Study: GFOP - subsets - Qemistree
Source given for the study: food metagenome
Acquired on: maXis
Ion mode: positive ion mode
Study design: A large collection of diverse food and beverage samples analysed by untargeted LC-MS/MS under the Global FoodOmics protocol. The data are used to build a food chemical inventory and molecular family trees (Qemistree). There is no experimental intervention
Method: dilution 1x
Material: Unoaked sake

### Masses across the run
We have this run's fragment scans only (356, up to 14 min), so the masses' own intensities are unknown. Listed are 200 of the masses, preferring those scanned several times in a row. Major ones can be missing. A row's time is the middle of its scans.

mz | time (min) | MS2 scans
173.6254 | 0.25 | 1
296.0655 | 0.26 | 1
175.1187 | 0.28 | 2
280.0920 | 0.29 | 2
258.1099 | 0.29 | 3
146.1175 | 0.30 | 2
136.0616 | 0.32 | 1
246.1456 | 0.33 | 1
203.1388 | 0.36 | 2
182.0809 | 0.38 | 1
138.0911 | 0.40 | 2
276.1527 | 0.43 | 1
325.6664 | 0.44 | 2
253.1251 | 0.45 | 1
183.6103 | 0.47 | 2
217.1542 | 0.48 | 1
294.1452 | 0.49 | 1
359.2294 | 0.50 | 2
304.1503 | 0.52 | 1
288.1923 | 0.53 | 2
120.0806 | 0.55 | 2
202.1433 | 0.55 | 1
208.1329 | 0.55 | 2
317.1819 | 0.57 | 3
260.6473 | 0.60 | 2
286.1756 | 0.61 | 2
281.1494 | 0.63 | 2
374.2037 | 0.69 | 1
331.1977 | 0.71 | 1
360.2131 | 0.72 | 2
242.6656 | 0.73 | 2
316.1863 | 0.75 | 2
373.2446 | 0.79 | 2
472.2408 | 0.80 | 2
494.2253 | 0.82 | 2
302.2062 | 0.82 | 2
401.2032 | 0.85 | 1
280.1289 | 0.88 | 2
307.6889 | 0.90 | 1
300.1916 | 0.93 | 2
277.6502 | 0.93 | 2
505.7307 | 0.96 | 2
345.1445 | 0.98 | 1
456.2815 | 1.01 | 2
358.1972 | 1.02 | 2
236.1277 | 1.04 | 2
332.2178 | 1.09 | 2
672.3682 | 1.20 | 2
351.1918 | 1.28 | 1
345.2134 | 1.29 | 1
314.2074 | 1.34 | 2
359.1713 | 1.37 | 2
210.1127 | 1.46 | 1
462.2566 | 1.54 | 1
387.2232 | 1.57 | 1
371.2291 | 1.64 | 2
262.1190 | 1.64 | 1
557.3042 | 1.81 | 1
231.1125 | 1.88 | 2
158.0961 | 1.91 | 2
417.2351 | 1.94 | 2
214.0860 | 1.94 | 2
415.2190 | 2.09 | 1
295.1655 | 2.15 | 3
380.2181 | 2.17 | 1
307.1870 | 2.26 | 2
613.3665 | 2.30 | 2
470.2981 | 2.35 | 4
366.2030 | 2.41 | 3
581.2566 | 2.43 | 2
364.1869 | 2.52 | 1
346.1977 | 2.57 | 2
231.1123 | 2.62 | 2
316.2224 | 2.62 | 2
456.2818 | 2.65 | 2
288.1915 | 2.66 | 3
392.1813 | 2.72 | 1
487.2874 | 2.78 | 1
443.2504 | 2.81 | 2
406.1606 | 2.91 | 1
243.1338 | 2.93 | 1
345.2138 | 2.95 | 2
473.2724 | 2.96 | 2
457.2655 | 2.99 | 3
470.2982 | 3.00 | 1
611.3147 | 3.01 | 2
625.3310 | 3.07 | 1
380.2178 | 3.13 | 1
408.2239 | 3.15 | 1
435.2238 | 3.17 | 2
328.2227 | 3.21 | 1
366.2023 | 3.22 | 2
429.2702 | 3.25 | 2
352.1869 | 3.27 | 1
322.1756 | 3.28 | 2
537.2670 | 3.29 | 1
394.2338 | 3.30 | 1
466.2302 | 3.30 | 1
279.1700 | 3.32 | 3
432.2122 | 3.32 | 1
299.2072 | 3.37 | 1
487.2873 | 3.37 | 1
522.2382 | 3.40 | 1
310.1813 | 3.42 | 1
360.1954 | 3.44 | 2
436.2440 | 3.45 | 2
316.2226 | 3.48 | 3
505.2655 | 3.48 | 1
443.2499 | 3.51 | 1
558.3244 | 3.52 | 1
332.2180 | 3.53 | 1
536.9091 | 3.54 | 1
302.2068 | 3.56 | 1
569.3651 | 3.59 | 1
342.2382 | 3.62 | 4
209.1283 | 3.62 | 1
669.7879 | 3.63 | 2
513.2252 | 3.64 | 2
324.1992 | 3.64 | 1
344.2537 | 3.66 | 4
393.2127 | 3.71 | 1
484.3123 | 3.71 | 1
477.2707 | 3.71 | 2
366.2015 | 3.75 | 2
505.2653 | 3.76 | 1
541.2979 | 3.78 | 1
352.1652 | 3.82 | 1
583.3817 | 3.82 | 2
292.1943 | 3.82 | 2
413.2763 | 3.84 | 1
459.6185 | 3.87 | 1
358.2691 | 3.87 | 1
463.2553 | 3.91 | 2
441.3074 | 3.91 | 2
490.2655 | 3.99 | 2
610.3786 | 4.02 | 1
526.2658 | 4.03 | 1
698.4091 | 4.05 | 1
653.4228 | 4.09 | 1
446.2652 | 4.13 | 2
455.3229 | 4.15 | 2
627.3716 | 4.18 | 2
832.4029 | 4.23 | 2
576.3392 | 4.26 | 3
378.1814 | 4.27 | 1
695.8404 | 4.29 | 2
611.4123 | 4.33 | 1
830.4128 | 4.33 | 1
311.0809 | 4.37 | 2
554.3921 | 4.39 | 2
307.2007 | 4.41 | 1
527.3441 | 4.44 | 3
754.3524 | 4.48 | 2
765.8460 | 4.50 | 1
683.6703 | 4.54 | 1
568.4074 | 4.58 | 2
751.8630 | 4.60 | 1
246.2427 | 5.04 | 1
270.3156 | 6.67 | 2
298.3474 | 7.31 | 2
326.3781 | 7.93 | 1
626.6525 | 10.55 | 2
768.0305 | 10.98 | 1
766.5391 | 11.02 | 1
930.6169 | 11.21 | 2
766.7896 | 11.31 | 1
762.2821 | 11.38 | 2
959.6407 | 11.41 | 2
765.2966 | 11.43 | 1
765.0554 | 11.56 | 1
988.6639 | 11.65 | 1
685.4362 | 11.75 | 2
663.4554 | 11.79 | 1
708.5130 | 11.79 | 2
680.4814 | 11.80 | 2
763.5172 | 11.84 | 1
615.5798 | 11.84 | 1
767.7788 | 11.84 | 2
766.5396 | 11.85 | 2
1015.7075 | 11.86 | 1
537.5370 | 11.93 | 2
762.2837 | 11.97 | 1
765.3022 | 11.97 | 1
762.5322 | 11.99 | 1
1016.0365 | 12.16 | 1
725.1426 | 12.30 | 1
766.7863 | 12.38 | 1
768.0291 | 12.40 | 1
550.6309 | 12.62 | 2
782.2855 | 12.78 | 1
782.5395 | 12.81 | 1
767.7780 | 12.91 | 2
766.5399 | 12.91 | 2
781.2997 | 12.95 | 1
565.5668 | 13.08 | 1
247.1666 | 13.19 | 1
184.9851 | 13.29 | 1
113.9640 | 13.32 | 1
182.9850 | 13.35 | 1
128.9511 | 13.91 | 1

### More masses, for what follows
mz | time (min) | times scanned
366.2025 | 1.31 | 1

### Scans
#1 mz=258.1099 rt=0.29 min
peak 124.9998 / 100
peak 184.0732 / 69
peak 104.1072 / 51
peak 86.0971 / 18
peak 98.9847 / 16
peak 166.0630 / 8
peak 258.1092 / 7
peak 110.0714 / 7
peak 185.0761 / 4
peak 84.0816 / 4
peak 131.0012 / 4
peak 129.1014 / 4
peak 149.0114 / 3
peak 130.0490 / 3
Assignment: Neutral formula C8H20NO6P ([M+H]+); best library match Glycero-3-phosphocholine, SMILES C[N+](C)(C)CCOP(=O)([O-])OCC(O)CO. Class: Lipids and lipid-like molecules > Glycerophospholipids.
Peak formulas, by exact mass:
258.1092 = C8H21NO6P+ (precursor)
184.0732 = C5H15NO4P+ phosphocholine head group
166.0630 = C5H13NO3P+ (C3H8O3 lost)
124.9998 = C2H6O4P+ (C6H15NO2 lost)
104.1072 = C5H14NO+ choline
98.9847 = H4O4P+ (C8H17NO2 lost)
86.0971 = C5H12N+ (C3H9O6P lost)

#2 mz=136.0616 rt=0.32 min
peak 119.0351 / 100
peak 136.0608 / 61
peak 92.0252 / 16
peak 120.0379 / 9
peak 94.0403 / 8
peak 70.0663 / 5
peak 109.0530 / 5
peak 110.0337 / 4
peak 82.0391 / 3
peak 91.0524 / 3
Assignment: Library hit: Adenine; C5H5N5; [M+H]+; Nc1ncnc2[nH]cnc12. Belongs to Organoheterocyclic compounds / Imidazopyrimidines.
Peak formulas, by exact mass:
136.0608 = C5H6N5+ (precursor)
119.0351 = C5H3N4+ (NH3 lost)
94.0403 = C4H4N3+ (CH2N2 lost)
92.0252 = C4H2N3+ (CH4N2 lost)
82.0391 = C3H4N3+ (C2H2N2 lost)

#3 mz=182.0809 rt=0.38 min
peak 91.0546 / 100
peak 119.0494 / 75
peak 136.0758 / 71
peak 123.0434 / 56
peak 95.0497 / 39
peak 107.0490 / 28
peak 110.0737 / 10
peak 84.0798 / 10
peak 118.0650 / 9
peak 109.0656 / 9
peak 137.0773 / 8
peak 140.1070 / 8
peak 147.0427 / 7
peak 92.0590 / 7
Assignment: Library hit: Tyrosine; C9H11NO3; [M+H]+; NC(Cc1ccc(O)cc1)C(=O)O. Class: Carboxylic acids and derivatives.
Peak formulas, by exact mass:
136.0758 = C8H10NO+ tyrosine immonium
123.0434 = C7H7O2+ (C2H5NO lost)
119.0494 = C8H7O+ (CH5NO2 lost)
107.0490 = C7H7O+ hydroxybenzyl
95.0497 = C6H7O+ (C3H5NO2 lost)
91.0546 = C7H7+ benzyl/tropylium

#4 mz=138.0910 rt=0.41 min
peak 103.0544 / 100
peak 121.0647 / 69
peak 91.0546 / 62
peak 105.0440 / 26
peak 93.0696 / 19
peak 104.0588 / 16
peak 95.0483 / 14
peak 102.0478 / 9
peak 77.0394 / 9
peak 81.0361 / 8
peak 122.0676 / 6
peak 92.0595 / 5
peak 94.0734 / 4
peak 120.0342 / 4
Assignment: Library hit: Tyramine; C8H11NO; [M+H]+; NCCc1ccc(O)cc1. Compound class: Benzenoids / Benzene and substituted derivatives.
Peak formulas, by exact mass:
121.0647 = C8H9O+ (NH3 lost)
103.0544 = C8H7+ (H2O + NH3 lost)
95.0483 = C6H7O+ (C2H5N lost)
93.0696 = C7H9+ (CH3NO lost)
91.0546 = C7H7+ benzyl/tropylium
77.0394 = C6H5+ phenyl

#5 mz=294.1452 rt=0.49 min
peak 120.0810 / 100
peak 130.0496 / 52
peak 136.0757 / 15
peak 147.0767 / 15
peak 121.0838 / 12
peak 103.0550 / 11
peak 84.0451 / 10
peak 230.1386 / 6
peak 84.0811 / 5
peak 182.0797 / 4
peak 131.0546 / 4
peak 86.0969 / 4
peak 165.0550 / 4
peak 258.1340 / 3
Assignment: [M+H]+ of C14H19N3O4. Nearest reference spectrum Phe-Gln, NC(=O)CCC(NC(=O)C(N)Cc1ccccc1)C(=O)O; the fit is partial, so an isomer is as likely. Compound class: Organic acids and derivatives > Carboxylic acids and derivatives.
Peak formulas, by exact mass:
147.0767 = C5H11N2O3+ (C9H9NO lost)
136.0757 = C8H10NO+ (C6H10N2O3 lost)
130.0496 = C5H8NO3+ (C9H12N2O lost)
120.0810 = C8H10N+ (C6H10N2O4 lost)
84.0451 = C4H6NO+

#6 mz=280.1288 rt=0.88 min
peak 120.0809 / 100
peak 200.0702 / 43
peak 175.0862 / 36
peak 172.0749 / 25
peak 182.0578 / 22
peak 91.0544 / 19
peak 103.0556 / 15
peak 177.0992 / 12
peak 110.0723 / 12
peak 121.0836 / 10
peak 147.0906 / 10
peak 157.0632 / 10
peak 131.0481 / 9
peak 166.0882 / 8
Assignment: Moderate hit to asparaginyl-phenylalanine, NC(=O)CC(N)C(=O)NC(Cc1ccccc1)C(=O)O; C13H17N3O4 as [M+H]+. The formula is firmer than the structure. Belongs to Carboxylic acids and derivatives.
Peak formulas, by exact mass:
200.0702 = C12H10NO2+
182.0578 = C9H10O4+•
175.0862 = C10H11N2O+ (C3H7NO3 lost)
172.0749 = C11H10NO+ (C2H8N2O3 lost)
120.0809 = C8H10N+ (C5H8N2O4 lost)
91.0544 = C7H7+ (C6H11N3O4 lost)

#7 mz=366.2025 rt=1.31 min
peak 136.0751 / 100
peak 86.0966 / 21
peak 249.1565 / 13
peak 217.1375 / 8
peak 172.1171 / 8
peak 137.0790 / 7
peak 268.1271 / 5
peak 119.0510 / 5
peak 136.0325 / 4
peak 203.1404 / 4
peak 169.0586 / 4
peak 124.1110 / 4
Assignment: [M+H]+ of C18H27N3O5; a weak lead is Tyr-Leu-Ala, CC(C)CC(NC(=O)C(N)Cc1ccc(O)cc1)C(=O)NC(C)C(=O)O or something close to it. Confidence 0.52.
Possible structures for C18H27N3O5 [M+H]+ (probability):
Tyr-Leu-Ala, CC(C)CC(NC(=O)C(N)Cc1ccc(O)cc1)C(=O)NC(C)C(=O)O, p=8%
Tyr-Ile-Ala, CCC(C)C(NC(=O)C(N)Cc1ccc(O)cc1)C(=O)NC(C)C(=O)O, p=3%
other, p=89%
Peak formulas, by exact mass:
136.0751 = C8H10NO+
86.0966 = C5H12N+

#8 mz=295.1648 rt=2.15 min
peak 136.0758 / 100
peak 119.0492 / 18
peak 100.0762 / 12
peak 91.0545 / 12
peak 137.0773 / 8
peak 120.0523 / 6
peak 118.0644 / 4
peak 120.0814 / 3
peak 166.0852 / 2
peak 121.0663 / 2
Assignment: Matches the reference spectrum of H-Tyr-Leu-OH. Formula C15H22N2O4, ion [M+H]+, structure CC(C)CC(NC(=O)C(N)Cc1ccc(O)cc1)C(=O)O. Alternative with the same formula: H-Tyr-Ile-OH (CCC(C)C(NC(=O)C(N)Cc1ccc(O)cc1)C(=O)O). Compound class: Organic acids and derivatives / Carboxylic acids and derivatives.
Peak formulas, by exact mass:
136.0758 = C8H10NO+ (C7H13NO3 lost)
119.0492 = C8H7O+ (C7H16N2O3 lost)
91.0545 = C7H7+

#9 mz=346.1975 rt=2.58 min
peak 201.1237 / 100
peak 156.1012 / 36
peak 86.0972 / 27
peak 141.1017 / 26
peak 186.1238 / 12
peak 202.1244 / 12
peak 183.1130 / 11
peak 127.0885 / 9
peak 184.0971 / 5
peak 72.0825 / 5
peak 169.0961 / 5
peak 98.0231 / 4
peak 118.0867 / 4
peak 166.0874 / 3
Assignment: [M+H]+ of C15H27N3O6; a weak lead is Asp-Leu-Val, CC(C)CC(NC(=O)C(N)CC(=O)O)C(=O)NC(C(=O)O)C(C)C or something close to it. Confidence 0.52.
Possible structures for C15H27N3O6 [M+H]+ (probability):
Asp-Leu-Val, CC(C)CC(NC(=O)C(N)CC(=O)O)C(=O)NC(C(=O)O)C(C)C, p=8%
Asp-Ile-Val, CCC(C)C(NC(=O)C(N)CC(=O)O)C(=O)NC(C(=O)O)C(C)C, p=7%
other, p=85%
Peak formulas, by exact mass:
201.1237 = C9H17N2O3+ (C6H11NO3 lost)
186.1238 = C8H16N3O2+ (C7H12O4 lost)
184.0971 = C9H14NO3+ (C6H14N2O3 lost)
183.1130 = C9H15N2O2+ (C6H13NO4 lost)
156.1012 = C8H14NO2+ (C7H14N2O4 lost)
141.1017 = C7H13N2O+
98.0231 = C4H4NO2+
86.0972 = C5H12N+

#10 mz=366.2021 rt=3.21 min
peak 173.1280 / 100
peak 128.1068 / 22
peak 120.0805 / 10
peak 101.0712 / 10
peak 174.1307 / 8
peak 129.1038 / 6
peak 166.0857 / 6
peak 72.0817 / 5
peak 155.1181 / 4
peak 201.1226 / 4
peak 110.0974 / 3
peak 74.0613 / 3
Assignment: [M+H]+ of C18H27N3O5; a weak lead is Thr-Val-Phe, CC(C)C(NC(=O)C(N)C(C)O)C(=O)NC(Cc1ccccc1)C(=O)O or something close to it. Confidence 0.53. Class: Polypeptides.
Peak formulas, by exact mass:
173.1280 = C8H17N2O2+ (C10H11NO3 lost)
166.0857 = C9H12NO2+
128.1068 = C7H14NO+
120.0805 = C8H10N+
101.0712 = C4H9N2O+
72.0817 = C4H10N+

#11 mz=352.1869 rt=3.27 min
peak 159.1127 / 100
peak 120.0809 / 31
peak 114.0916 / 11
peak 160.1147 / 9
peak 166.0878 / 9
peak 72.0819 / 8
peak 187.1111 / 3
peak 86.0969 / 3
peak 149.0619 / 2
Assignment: [M+H]+ of C17H25N3O5; a weak lead is Ser-Val-Phe, CC(C)C(NC(=O)C(N)CO)C(=O)NC(Cc1ccccc1)C(=O)O or something close to it. Confidence 0.51.
Possible structures for C17H25N3O5 [M+H]+ (probability):
Ser-Val-Phe, CC(C)C(NC(=O)C(N)CO)C(=O)NC(Cc1ccccc1)C(=O)O, p=19%
Val-Ser-Phe, CC(C)C(N)C(=O)NC(CO)C(=O)NC(Cc1ccccc1)C(=O)O, p=4%
other, p=77%
Peak formulas, by exact mass:
159.1127 = C7H15N2O2+ (C10H11NO3 lost)
120.0809 = C8H10N+
114.0916 = C6H12NO+

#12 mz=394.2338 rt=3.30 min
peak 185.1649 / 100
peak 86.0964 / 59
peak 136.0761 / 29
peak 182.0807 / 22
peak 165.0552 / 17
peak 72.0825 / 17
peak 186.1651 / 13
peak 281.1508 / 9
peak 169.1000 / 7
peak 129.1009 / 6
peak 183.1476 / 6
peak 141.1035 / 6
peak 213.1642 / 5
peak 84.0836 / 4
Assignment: [M+H]+ of C20H31N3O5; a weak lead is Leu-Val-Tyr, CC(C)CC(N)C(=O)NC(C(=O)NC(Cc1ccc(O)cc1)C(=O)O)C(C)C or something close to it. Confidence 0.52. Class: Polypeptides.
Possible structures for C20H31N3O5 [M+H]+ (probability):
Leu-Val-Tyr, CC(C)CC(N)C(=O)NC(C(=O)NC(Cc1ccc(O)cc1)C(=O)O)C(C)C, p=41%
Ile-Val-Tyr, CCC(C)C(N)C(=O)NC(C(=O)NC(Cc1ccc(O)cc1)C(=O)O)C(C)C, p=12%
other, p=47%
Peak formulas, by exact mass:
281.1508 = C14H21N2O4+ (C6H11NO lost)
213.1642 = C16H21+ (C4H11N3O5 lost)
185.1649 = C10H21N2O+
182.0807 = C9H12NO3+
165.0552 = C9H9O3+
136.0761 = C8H10NO+
86.0964 = C5H12N+

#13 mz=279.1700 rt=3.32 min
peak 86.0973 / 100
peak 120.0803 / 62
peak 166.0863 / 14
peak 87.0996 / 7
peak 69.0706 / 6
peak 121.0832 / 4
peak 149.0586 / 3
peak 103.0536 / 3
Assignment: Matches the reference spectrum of H-Leu-Phe-OH. Formula C15H22N2O3, ion [M+H]+, structure CC(C)CC(N)C(=O)NC(Cc1ccccc1)C(=O)O. Regioisomers cannot be ruled out by MS2. (Carboxylic acids and derivatives).
Peak formulas, by exact mass:
166.0863 = C9H12NO2+ (C6H11NO lost)
120.0803 = C8H10N+ (C7H13NO3 lost)
86.0973 = C5H12N+ (C10H11NO3 lost)
69.0706 = C5H9+

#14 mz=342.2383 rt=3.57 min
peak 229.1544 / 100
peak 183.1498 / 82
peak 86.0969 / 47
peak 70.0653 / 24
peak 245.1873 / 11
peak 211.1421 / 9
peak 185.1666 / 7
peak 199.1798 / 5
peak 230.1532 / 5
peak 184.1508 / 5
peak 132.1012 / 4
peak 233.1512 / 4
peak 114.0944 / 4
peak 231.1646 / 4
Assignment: [M+H]+ of C17H31N3O4. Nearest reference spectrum diprotin A, CCC(C)C(N)C(=O)N1CCCC1C(=O)NC(C(=O)O)C(C)CC; the fit is partial, so an isomer is as likely. Class: Organic acids and derivatives / Carboxylic acids and derivatives.
Peak formulas, by exact mass:
229.1544 = C11H21N2O3+ (C6H11NO lost)
183.1498 = C10H19N2O+ (C7H13NO3 lost)
132.1012 = C6H14NO2+
86.0969 = C5H12N+
70.0653 = C4H8N+

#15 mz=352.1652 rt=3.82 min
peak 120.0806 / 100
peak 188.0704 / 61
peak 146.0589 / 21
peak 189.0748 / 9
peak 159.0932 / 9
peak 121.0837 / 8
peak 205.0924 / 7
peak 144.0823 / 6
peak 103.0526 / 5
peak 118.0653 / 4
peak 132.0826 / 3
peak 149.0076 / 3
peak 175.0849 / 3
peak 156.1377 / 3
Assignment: [M+H]+ of H-phe-trp-oh (C20H21N3O3); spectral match. NC(Cc1ccccc1)C(=O)NC(Cc1c[nH]c2ccccc12)C(=O)O. Belongs to Carboxylic acids and derivatives.
Peak formulas, by exact mass:
188.0704 = C11H10NO2+ (C9H12N2O lost)
120.0806 = C8H10N+ phenylalanine immonium

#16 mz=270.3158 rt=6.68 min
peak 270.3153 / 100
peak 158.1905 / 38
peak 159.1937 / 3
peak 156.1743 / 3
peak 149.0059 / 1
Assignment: Likely Dimethyldioctylammonium, CCCCCCCC[N+](C)(C)CCCCCCCC (C18H40N, [M]+). Confidence 0.83. Class: Organonitrogen compounds.
Possible structures for C18H40N [M]+ (probability):
Dimethyldioctylammonium, CCCCCCCC[N+](C)(C)CCCCCCCC, p=83%
other, p=17%
Peak formulas, by exact mass:
270.3153 = C18H40N+ (precursor)
158.1905 = C10H24N+ (C8H16 lost)
156.1743 = C10H22N+ (C8H18 lost)

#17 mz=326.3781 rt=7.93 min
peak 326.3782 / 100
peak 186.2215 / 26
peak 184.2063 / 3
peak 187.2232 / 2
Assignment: Didecyl-dimethylammonium, CCCCCCCCCC[N+](C)(C)CCCCCCCCCC or a close isomer (C22H48N, [M]+). Confidence 0.96. Class: Organonitrogen compounds.
Peak formulas, by exact mass:
326.3782 = C22H48N+ (precursor)
186.2215 = C12H28N+ (C10H20 lost)
184.2063 = C12H26N+ (C10H22 lost)

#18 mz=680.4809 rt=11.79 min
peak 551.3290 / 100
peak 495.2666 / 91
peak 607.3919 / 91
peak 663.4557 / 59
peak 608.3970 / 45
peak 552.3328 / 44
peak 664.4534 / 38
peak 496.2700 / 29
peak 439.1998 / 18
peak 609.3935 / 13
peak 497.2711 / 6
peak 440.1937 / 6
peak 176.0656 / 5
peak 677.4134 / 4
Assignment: Likely Tris(2,4-di-tert-butylphenyl)phosphate, CC(C)(C)c1ccc(OP(=O)(Oc2ccc(C(C)(C)C)cc2C(C)(C)C)Oc2ccc(C(C)(C)C)cc2C(C)(C)C)c(C(C)(C)C)c1 (C42H63O4P, [M+NH4]+). Confidence 0.80. Class: Organic phosphoric acids and derivatives.
Possible structures for C42H63O4P [M+NH4]+ (probability):
Tris(2,4-di-tert-butylphenyl)phosphate, CC(C)(C)c1ccc(OP(=O)(Oc2ccc(C(C)(C)C)cc2C(C)(C)C)Oc2ccc(C(C)(C)C)cc2C(C)(C)C)c(C(C)(C)C)c1, p=80%
other, p=20%
Peak formulas, by exact mass:
663.4557 = C42H64O4P+ (NH3 lost)
607.3919 = C38H56O4P+ (C4H11N lost)
551.3290 = C34H48O4P+ (C8H19N lost)
495.2666 = C30H40O4P+ (C12H27N lost)

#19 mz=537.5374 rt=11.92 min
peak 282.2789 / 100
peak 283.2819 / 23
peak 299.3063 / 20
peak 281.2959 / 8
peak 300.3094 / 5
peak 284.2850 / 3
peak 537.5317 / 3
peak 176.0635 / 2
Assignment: [M+H]+ of C34H68N2O2; a weak lead is N-[2-(hexadecanoylamino)ethyl]hexadecanamide, CCCCCCCCCCCCCCCC(=O)NCCNC(=O)CCCCCCCCCCCCCCC or something close to it. Confidence 0.68. Class: Fatty Acyls.
Peak formulas, by exact mass:
537.5317 = C34H69N2O2+ (precursor)
299.3063 = C18H39N2O+
282.2789 = C18H36NO+
281.2959 = C18H37N2+

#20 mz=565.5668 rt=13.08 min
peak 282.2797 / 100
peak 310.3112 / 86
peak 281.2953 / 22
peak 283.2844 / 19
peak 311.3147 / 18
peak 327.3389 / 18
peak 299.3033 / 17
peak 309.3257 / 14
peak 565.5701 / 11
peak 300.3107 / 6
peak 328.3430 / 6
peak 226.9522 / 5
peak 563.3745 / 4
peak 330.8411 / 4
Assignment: Likely N-[2-(hexadecanoylamino)ethyl]octadecanamide, CCCCCCCCCCCCCCCCCC(=O)NCCNC(=O)CCCCCCCCCCCCCCC or a close isomer (C36H72N2O2, [M+H]+). Confidence 0.73. Class: Fatty Acyls.
Peak formulas, by exact mass:
565.5701 = C36H73N2O2+ (precursor)
310.3112 = C20H40NO+
309.3257 = C20H41N2+
282.2797 = C18H36NO+
281.2953 = C18H37N2+

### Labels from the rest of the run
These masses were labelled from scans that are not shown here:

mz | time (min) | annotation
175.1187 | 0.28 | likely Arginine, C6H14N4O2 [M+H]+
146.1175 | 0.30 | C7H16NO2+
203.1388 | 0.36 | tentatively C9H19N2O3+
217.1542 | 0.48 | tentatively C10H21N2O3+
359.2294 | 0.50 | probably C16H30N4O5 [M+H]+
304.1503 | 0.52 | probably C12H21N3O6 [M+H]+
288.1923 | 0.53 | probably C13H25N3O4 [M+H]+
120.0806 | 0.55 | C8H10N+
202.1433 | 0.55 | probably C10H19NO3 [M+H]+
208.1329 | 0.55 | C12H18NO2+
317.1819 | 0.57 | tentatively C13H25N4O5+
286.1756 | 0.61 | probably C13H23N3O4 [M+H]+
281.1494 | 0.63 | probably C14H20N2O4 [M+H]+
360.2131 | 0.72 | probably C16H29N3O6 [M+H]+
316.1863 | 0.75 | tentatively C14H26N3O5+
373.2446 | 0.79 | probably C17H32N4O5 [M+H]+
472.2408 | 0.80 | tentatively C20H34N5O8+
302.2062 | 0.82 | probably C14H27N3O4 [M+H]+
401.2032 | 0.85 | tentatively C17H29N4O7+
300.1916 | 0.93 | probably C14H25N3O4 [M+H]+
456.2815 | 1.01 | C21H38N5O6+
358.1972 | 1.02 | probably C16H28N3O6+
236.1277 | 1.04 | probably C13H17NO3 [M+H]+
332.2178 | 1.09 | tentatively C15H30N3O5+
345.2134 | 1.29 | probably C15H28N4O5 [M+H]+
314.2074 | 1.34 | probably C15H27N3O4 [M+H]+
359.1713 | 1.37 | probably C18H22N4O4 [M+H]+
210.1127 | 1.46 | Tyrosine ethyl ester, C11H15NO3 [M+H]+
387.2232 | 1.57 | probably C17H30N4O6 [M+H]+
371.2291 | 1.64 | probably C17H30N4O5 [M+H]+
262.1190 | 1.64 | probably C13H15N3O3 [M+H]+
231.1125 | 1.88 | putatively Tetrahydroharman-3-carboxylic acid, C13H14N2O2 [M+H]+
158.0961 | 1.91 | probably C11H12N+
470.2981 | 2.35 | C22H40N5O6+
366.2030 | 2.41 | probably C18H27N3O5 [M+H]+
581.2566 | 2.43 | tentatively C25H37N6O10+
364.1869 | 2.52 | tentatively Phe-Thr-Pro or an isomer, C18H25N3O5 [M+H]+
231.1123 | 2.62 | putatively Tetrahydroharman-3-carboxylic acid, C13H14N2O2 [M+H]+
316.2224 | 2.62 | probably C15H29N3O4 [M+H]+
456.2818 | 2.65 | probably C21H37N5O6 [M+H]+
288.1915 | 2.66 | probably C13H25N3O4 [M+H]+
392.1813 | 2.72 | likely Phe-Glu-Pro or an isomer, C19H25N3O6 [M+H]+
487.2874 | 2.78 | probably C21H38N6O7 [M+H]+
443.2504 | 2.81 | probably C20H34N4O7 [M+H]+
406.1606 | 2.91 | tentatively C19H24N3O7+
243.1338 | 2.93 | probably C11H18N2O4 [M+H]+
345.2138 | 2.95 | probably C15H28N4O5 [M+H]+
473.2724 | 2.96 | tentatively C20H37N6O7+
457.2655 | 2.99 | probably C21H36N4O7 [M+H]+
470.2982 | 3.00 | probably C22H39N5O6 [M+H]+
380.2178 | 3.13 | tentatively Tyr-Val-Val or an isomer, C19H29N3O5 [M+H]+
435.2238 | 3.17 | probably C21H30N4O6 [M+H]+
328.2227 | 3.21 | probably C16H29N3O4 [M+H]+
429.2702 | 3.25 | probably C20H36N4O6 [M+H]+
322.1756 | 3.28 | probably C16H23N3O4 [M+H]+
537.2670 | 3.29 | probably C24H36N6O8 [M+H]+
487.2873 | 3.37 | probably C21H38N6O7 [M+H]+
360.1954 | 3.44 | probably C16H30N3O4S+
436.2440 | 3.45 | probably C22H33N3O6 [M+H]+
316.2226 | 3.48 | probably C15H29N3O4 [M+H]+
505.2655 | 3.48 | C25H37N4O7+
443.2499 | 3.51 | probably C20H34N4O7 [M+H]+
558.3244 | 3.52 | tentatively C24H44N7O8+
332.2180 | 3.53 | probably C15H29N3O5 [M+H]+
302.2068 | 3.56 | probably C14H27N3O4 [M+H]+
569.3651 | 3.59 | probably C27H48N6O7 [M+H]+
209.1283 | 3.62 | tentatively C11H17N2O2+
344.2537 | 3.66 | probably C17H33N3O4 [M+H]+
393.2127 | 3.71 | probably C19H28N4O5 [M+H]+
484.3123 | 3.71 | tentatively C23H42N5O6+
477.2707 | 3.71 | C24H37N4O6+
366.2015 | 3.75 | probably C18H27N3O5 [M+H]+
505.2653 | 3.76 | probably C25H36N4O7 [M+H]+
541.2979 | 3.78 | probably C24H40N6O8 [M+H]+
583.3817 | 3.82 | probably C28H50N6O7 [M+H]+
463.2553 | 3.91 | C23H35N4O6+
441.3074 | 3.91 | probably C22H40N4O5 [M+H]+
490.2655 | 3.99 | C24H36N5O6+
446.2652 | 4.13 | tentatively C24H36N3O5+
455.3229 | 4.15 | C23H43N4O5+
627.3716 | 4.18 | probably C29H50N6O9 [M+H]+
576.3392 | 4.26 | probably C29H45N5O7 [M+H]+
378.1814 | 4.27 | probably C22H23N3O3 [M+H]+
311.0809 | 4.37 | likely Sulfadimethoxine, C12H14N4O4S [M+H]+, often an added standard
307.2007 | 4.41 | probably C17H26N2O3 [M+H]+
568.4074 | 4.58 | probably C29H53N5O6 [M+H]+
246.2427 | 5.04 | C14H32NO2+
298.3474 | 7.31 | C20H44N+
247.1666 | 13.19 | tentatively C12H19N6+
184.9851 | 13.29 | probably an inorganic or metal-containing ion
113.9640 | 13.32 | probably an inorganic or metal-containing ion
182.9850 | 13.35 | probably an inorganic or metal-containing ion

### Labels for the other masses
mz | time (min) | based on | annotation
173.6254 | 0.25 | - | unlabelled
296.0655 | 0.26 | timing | probably [M+K]+ of the molecule that gives 258.1099 (putatively Glycero-3-phosphocholine)
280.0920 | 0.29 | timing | probably [M+Na]+ of the molecule that gives 258.1099 (putatively Glycero-3-phosphocholine)
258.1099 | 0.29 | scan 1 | putatively Glycero-3-phosphocholine, C8H20NO6P [M+H]+
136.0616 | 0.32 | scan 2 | putatively Adenine, C5H5N5 [M+H]+
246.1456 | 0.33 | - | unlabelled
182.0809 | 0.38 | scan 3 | putatively Tyrosine, C9H11NO3 [M+H]+
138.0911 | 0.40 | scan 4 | putatively Tyramine, C8H11NO [M+H]+
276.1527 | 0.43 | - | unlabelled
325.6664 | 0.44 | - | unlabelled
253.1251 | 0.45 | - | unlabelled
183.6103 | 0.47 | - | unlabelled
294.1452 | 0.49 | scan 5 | tentatively Phe-Gln or an isomer, C14H19N3O4 [M+H]+
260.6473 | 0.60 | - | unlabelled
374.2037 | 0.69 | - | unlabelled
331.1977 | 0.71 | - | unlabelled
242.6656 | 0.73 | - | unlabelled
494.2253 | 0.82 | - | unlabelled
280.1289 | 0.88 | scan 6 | tentatively asparaginyl-phenylalanine or an isomer, C13H17N3O4 [M+H]+
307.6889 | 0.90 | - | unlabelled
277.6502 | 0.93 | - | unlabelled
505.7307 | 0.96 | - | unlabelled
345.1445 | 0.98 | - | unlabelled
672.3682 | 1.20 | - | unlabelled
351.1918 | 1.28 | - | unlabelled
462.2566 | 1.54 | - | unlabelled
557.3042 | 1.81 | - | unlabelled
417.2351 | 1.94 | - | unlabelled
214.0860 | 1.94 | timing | probably [M+H-NH3]+ of the molecule that gives 231.1125 (putatively Tetrahydroharman-3-carboxylic acid)
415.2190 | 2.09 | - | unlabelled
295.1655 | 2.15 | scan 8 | putatively H-Tyr-Leu-OH or an isomer, C15H22N2O4 [M+H]+
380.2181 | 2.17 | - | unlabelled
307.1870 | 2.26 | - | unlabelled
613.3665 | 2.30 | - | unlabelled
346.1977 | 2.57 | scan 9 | tentatively Asp-Leu-Val or an isomer, C15H27N3O6 [M+H]+
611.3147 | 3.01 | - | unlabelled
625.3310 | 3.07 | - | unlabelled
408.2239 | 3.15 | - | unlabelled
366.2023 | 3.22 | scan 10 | tentatively Thr-Val-Phe or an isomer, C18H27N3O5 [M+H]+
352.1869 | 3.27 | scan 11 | tentatively Ser-Val-Phe or an isomer, C17H25N3O5 [M+H]+
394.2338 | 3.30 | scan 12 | tentatively Leu-Val-Tyr or an isomer, C20H31N3O5 [M+H]+
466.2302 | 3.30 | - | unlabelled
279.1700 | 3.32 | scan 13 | putatively H-Leu-Phe-OH or an isomer, C15H22N2O3 [M+H]+
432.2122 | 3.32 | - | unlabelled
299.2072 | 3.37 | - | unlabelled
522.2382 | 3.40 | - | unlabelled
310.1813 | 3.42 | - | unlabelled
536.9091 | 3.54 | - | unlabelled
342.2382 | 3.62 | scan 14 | tentatively diprotin A or an isomer, C17H31N3O4 [M+H]+
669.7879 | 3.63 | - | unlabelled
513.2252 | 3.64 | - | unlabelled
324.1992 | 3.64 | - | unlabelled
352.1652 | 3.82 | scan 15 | putatively H-phe-trp-oh, C20H21N3O3 [M+H]+
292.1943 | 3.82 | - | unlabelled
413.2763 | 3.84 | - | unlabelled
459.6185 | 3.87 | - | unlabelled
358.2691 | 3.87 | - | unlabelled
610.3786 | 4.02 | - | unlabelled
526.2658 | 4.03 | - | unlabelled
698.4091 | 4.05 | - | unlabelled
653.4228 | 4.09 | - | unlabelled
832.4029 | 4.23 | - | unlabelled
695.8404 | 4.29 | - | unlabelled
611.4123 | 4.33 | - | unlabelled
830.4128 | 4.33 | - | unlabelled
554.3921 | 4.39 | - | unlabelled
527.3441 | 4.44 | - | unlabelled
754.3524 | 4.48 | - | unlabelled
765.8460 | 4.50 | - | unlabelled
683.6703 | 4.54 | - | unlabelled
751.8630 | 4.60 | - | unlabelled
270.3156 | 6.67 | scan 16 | likely Dimethyldioctylammonium, C18H40N [M]+, usually a lab contaminant
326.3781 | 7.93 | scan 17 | Didecyl-dimethylammonium or an isomer, C22H48N [M]+, usually a lab contaminant
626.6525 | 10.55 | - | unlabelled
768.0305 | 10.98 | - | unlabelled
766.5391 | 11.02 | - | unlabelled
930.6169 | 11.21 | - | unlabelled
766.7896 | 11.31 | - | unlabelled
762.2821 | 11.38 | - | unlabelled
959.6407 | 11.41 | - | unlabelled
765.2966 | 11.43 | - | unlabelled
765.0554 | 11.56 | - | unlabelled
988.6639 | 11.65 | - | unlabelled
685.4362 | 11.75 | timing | probably [M+Na]+ of the molecule that gives 680.4814 (likely Tris(2,4-di-tert-butylphenyl)phosphate), usually a lab contaminant
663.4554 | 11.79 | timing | probably [M+H]+ of the molecule that gives 680.4814 (likely Tris(2,4-di-tert-butylphenyl)phosphate), usually a lab contaminant
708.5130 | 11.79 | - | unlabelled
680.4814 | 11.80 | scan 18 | likely Tris(2,4-di-tert-butylphenyl)phosphate, C42H63O4P [M+NH4]+, usually a lab contaminant
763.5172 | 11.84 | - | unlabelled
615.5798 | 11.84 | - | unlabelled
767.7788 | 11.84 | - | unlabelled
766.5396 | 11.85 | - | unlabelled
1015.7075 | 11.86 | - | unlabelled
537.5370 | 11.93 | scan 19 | tentatively N-[2-(hexadecanoylamino)ethyl]hexadecanamide or an isomer, C34H68N2O2 [M+H]+, usually a lab contaminant
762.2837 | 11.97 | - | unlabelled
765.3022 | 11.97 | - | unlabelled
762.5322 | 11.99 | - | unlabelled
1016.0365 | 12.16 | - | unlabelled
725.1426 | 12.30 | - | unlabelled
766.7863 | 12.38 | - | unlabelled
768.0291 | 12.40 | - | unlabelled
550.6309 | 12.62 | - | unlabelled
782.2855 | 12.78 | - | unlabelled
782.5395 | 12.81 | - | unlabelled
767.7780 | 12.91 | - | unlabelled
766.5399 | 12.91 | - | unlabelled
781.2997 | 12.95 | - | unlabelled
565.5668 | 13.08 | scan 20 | likely N-[2-(hexadecanoylamino)ethyl]octadecanamide or an isomer, C36H72N2O2 [M+H]+, usually a lab contaminant
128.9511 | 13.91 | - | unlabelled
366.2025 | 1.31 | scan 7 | tentatively Tyr-Leu-Ala or an isomer, C18H27N3O5 [M+H]+

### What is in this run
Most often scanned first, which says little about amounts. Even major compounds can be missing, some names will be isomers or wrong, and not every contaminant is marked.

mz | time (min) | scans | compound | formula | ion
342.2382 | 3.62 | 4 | tentatively diprotin A or an isomer | C17H31N3O4 | [M+H]+
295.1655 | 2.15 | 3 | putatively H-Tyr-Leu-OH or an isomer | C15H22N2O4 | [M+H]+
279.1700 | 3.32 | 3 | putatively H-Leu-Phe-OH or an isomer | C15H22N2O3 | [M+H]+
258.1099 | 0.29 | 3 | putatively Glycero-3-phosphocholine | C8H20NO6P | [M+H]+
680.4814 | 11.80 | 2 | likely Tris(2,4-di-tert-butylphenyl)phosphate, usually a lab contaminant | C42H63O4P | [M+NH4]+
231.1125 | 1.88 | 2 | putatively Tetrahydroharman-3-carboxylic acid | C13H14N2O2 | [M+H]+
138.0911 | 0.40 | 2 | putatively Tyramine | C8H11NO | [M+H]+
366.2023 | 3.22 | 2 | tentatively Thr-Val-Phe or an isomer | C18H27N3O5 | [M+H]+
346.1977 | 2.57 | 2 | tentatively Asp-Leu-Val or an isomer | C15H27N3O6 | [M+H]+
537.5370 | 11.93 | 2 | tentatively N-[2-(hexadecanoylamino)ethyl]hexadecanamide or an isomer, usually a lab contaminant | C34H68N2O2 | [M+H]+
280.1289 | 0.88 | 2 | tentatively asparaginyl-phenylalanine or an isomer | C13H17N3O4 | [M+H]+
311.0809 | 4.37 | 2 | likely Sulfadimethoxine, often an added standard | C12H14N4O4S | [M+H]+
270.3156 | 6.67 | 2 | likely Dimethyldioctylammonium, usually a lab contaminant | C18H40N | [M]+
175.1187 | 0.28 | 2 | likely Arginine | C6H14N4O2 | [M+H]+
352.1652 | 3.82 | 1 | putatively H-phe-trp-oh | C20H21N3O3 | [M+H]+
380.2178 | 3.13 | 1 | tentatively Tyr-Val-Val or an isomer | C19H29N3O5 | [M+H]+
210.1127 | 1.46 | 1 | Tyrosine ethyl ester | C11H15NO3 | [M+H]+
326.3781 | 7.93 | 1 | Didecyl-dimethylammonium or an isomer, usually a lab contaminant | C22H48N | [M]+
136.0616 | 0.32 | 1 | putatively Adenine | C5H5N5 | [M+H]+
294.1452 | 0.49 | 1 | tentatively Phe-Gln or an isomer | C14H19N3O4 | [M+H]+
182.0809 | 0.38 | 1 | putatively Tyrosine | C9H11NO3 | [M+H]+
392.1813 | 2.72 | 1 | likely Phe-Glu-Pro or an isomer | C19H25N3O6 | [M+H]+
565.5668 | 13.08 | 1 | likely N-[2-(hexadecanoylamino)ethyl]octadecanamide or an isomer, usually a lab contaminant | C36H72N2O2 | [M+H]+
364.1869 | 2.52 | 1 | tentatively Phe-Thr-Pro or an isomer | C18H25N3O5 | [M+H]+
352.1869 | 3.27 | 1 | tentatively Ser-Val-Phe or an isomer | C17H25N3O5 | [M+H]+
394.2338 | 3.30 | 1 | tentatively Leu-Val-Tyr or an isomer | C20H31N3O5 | [M+H]+
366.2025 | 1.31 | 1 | tentatively Tyr-Leu-Ala or an isomer | C18H27N3O5 | [M+H]+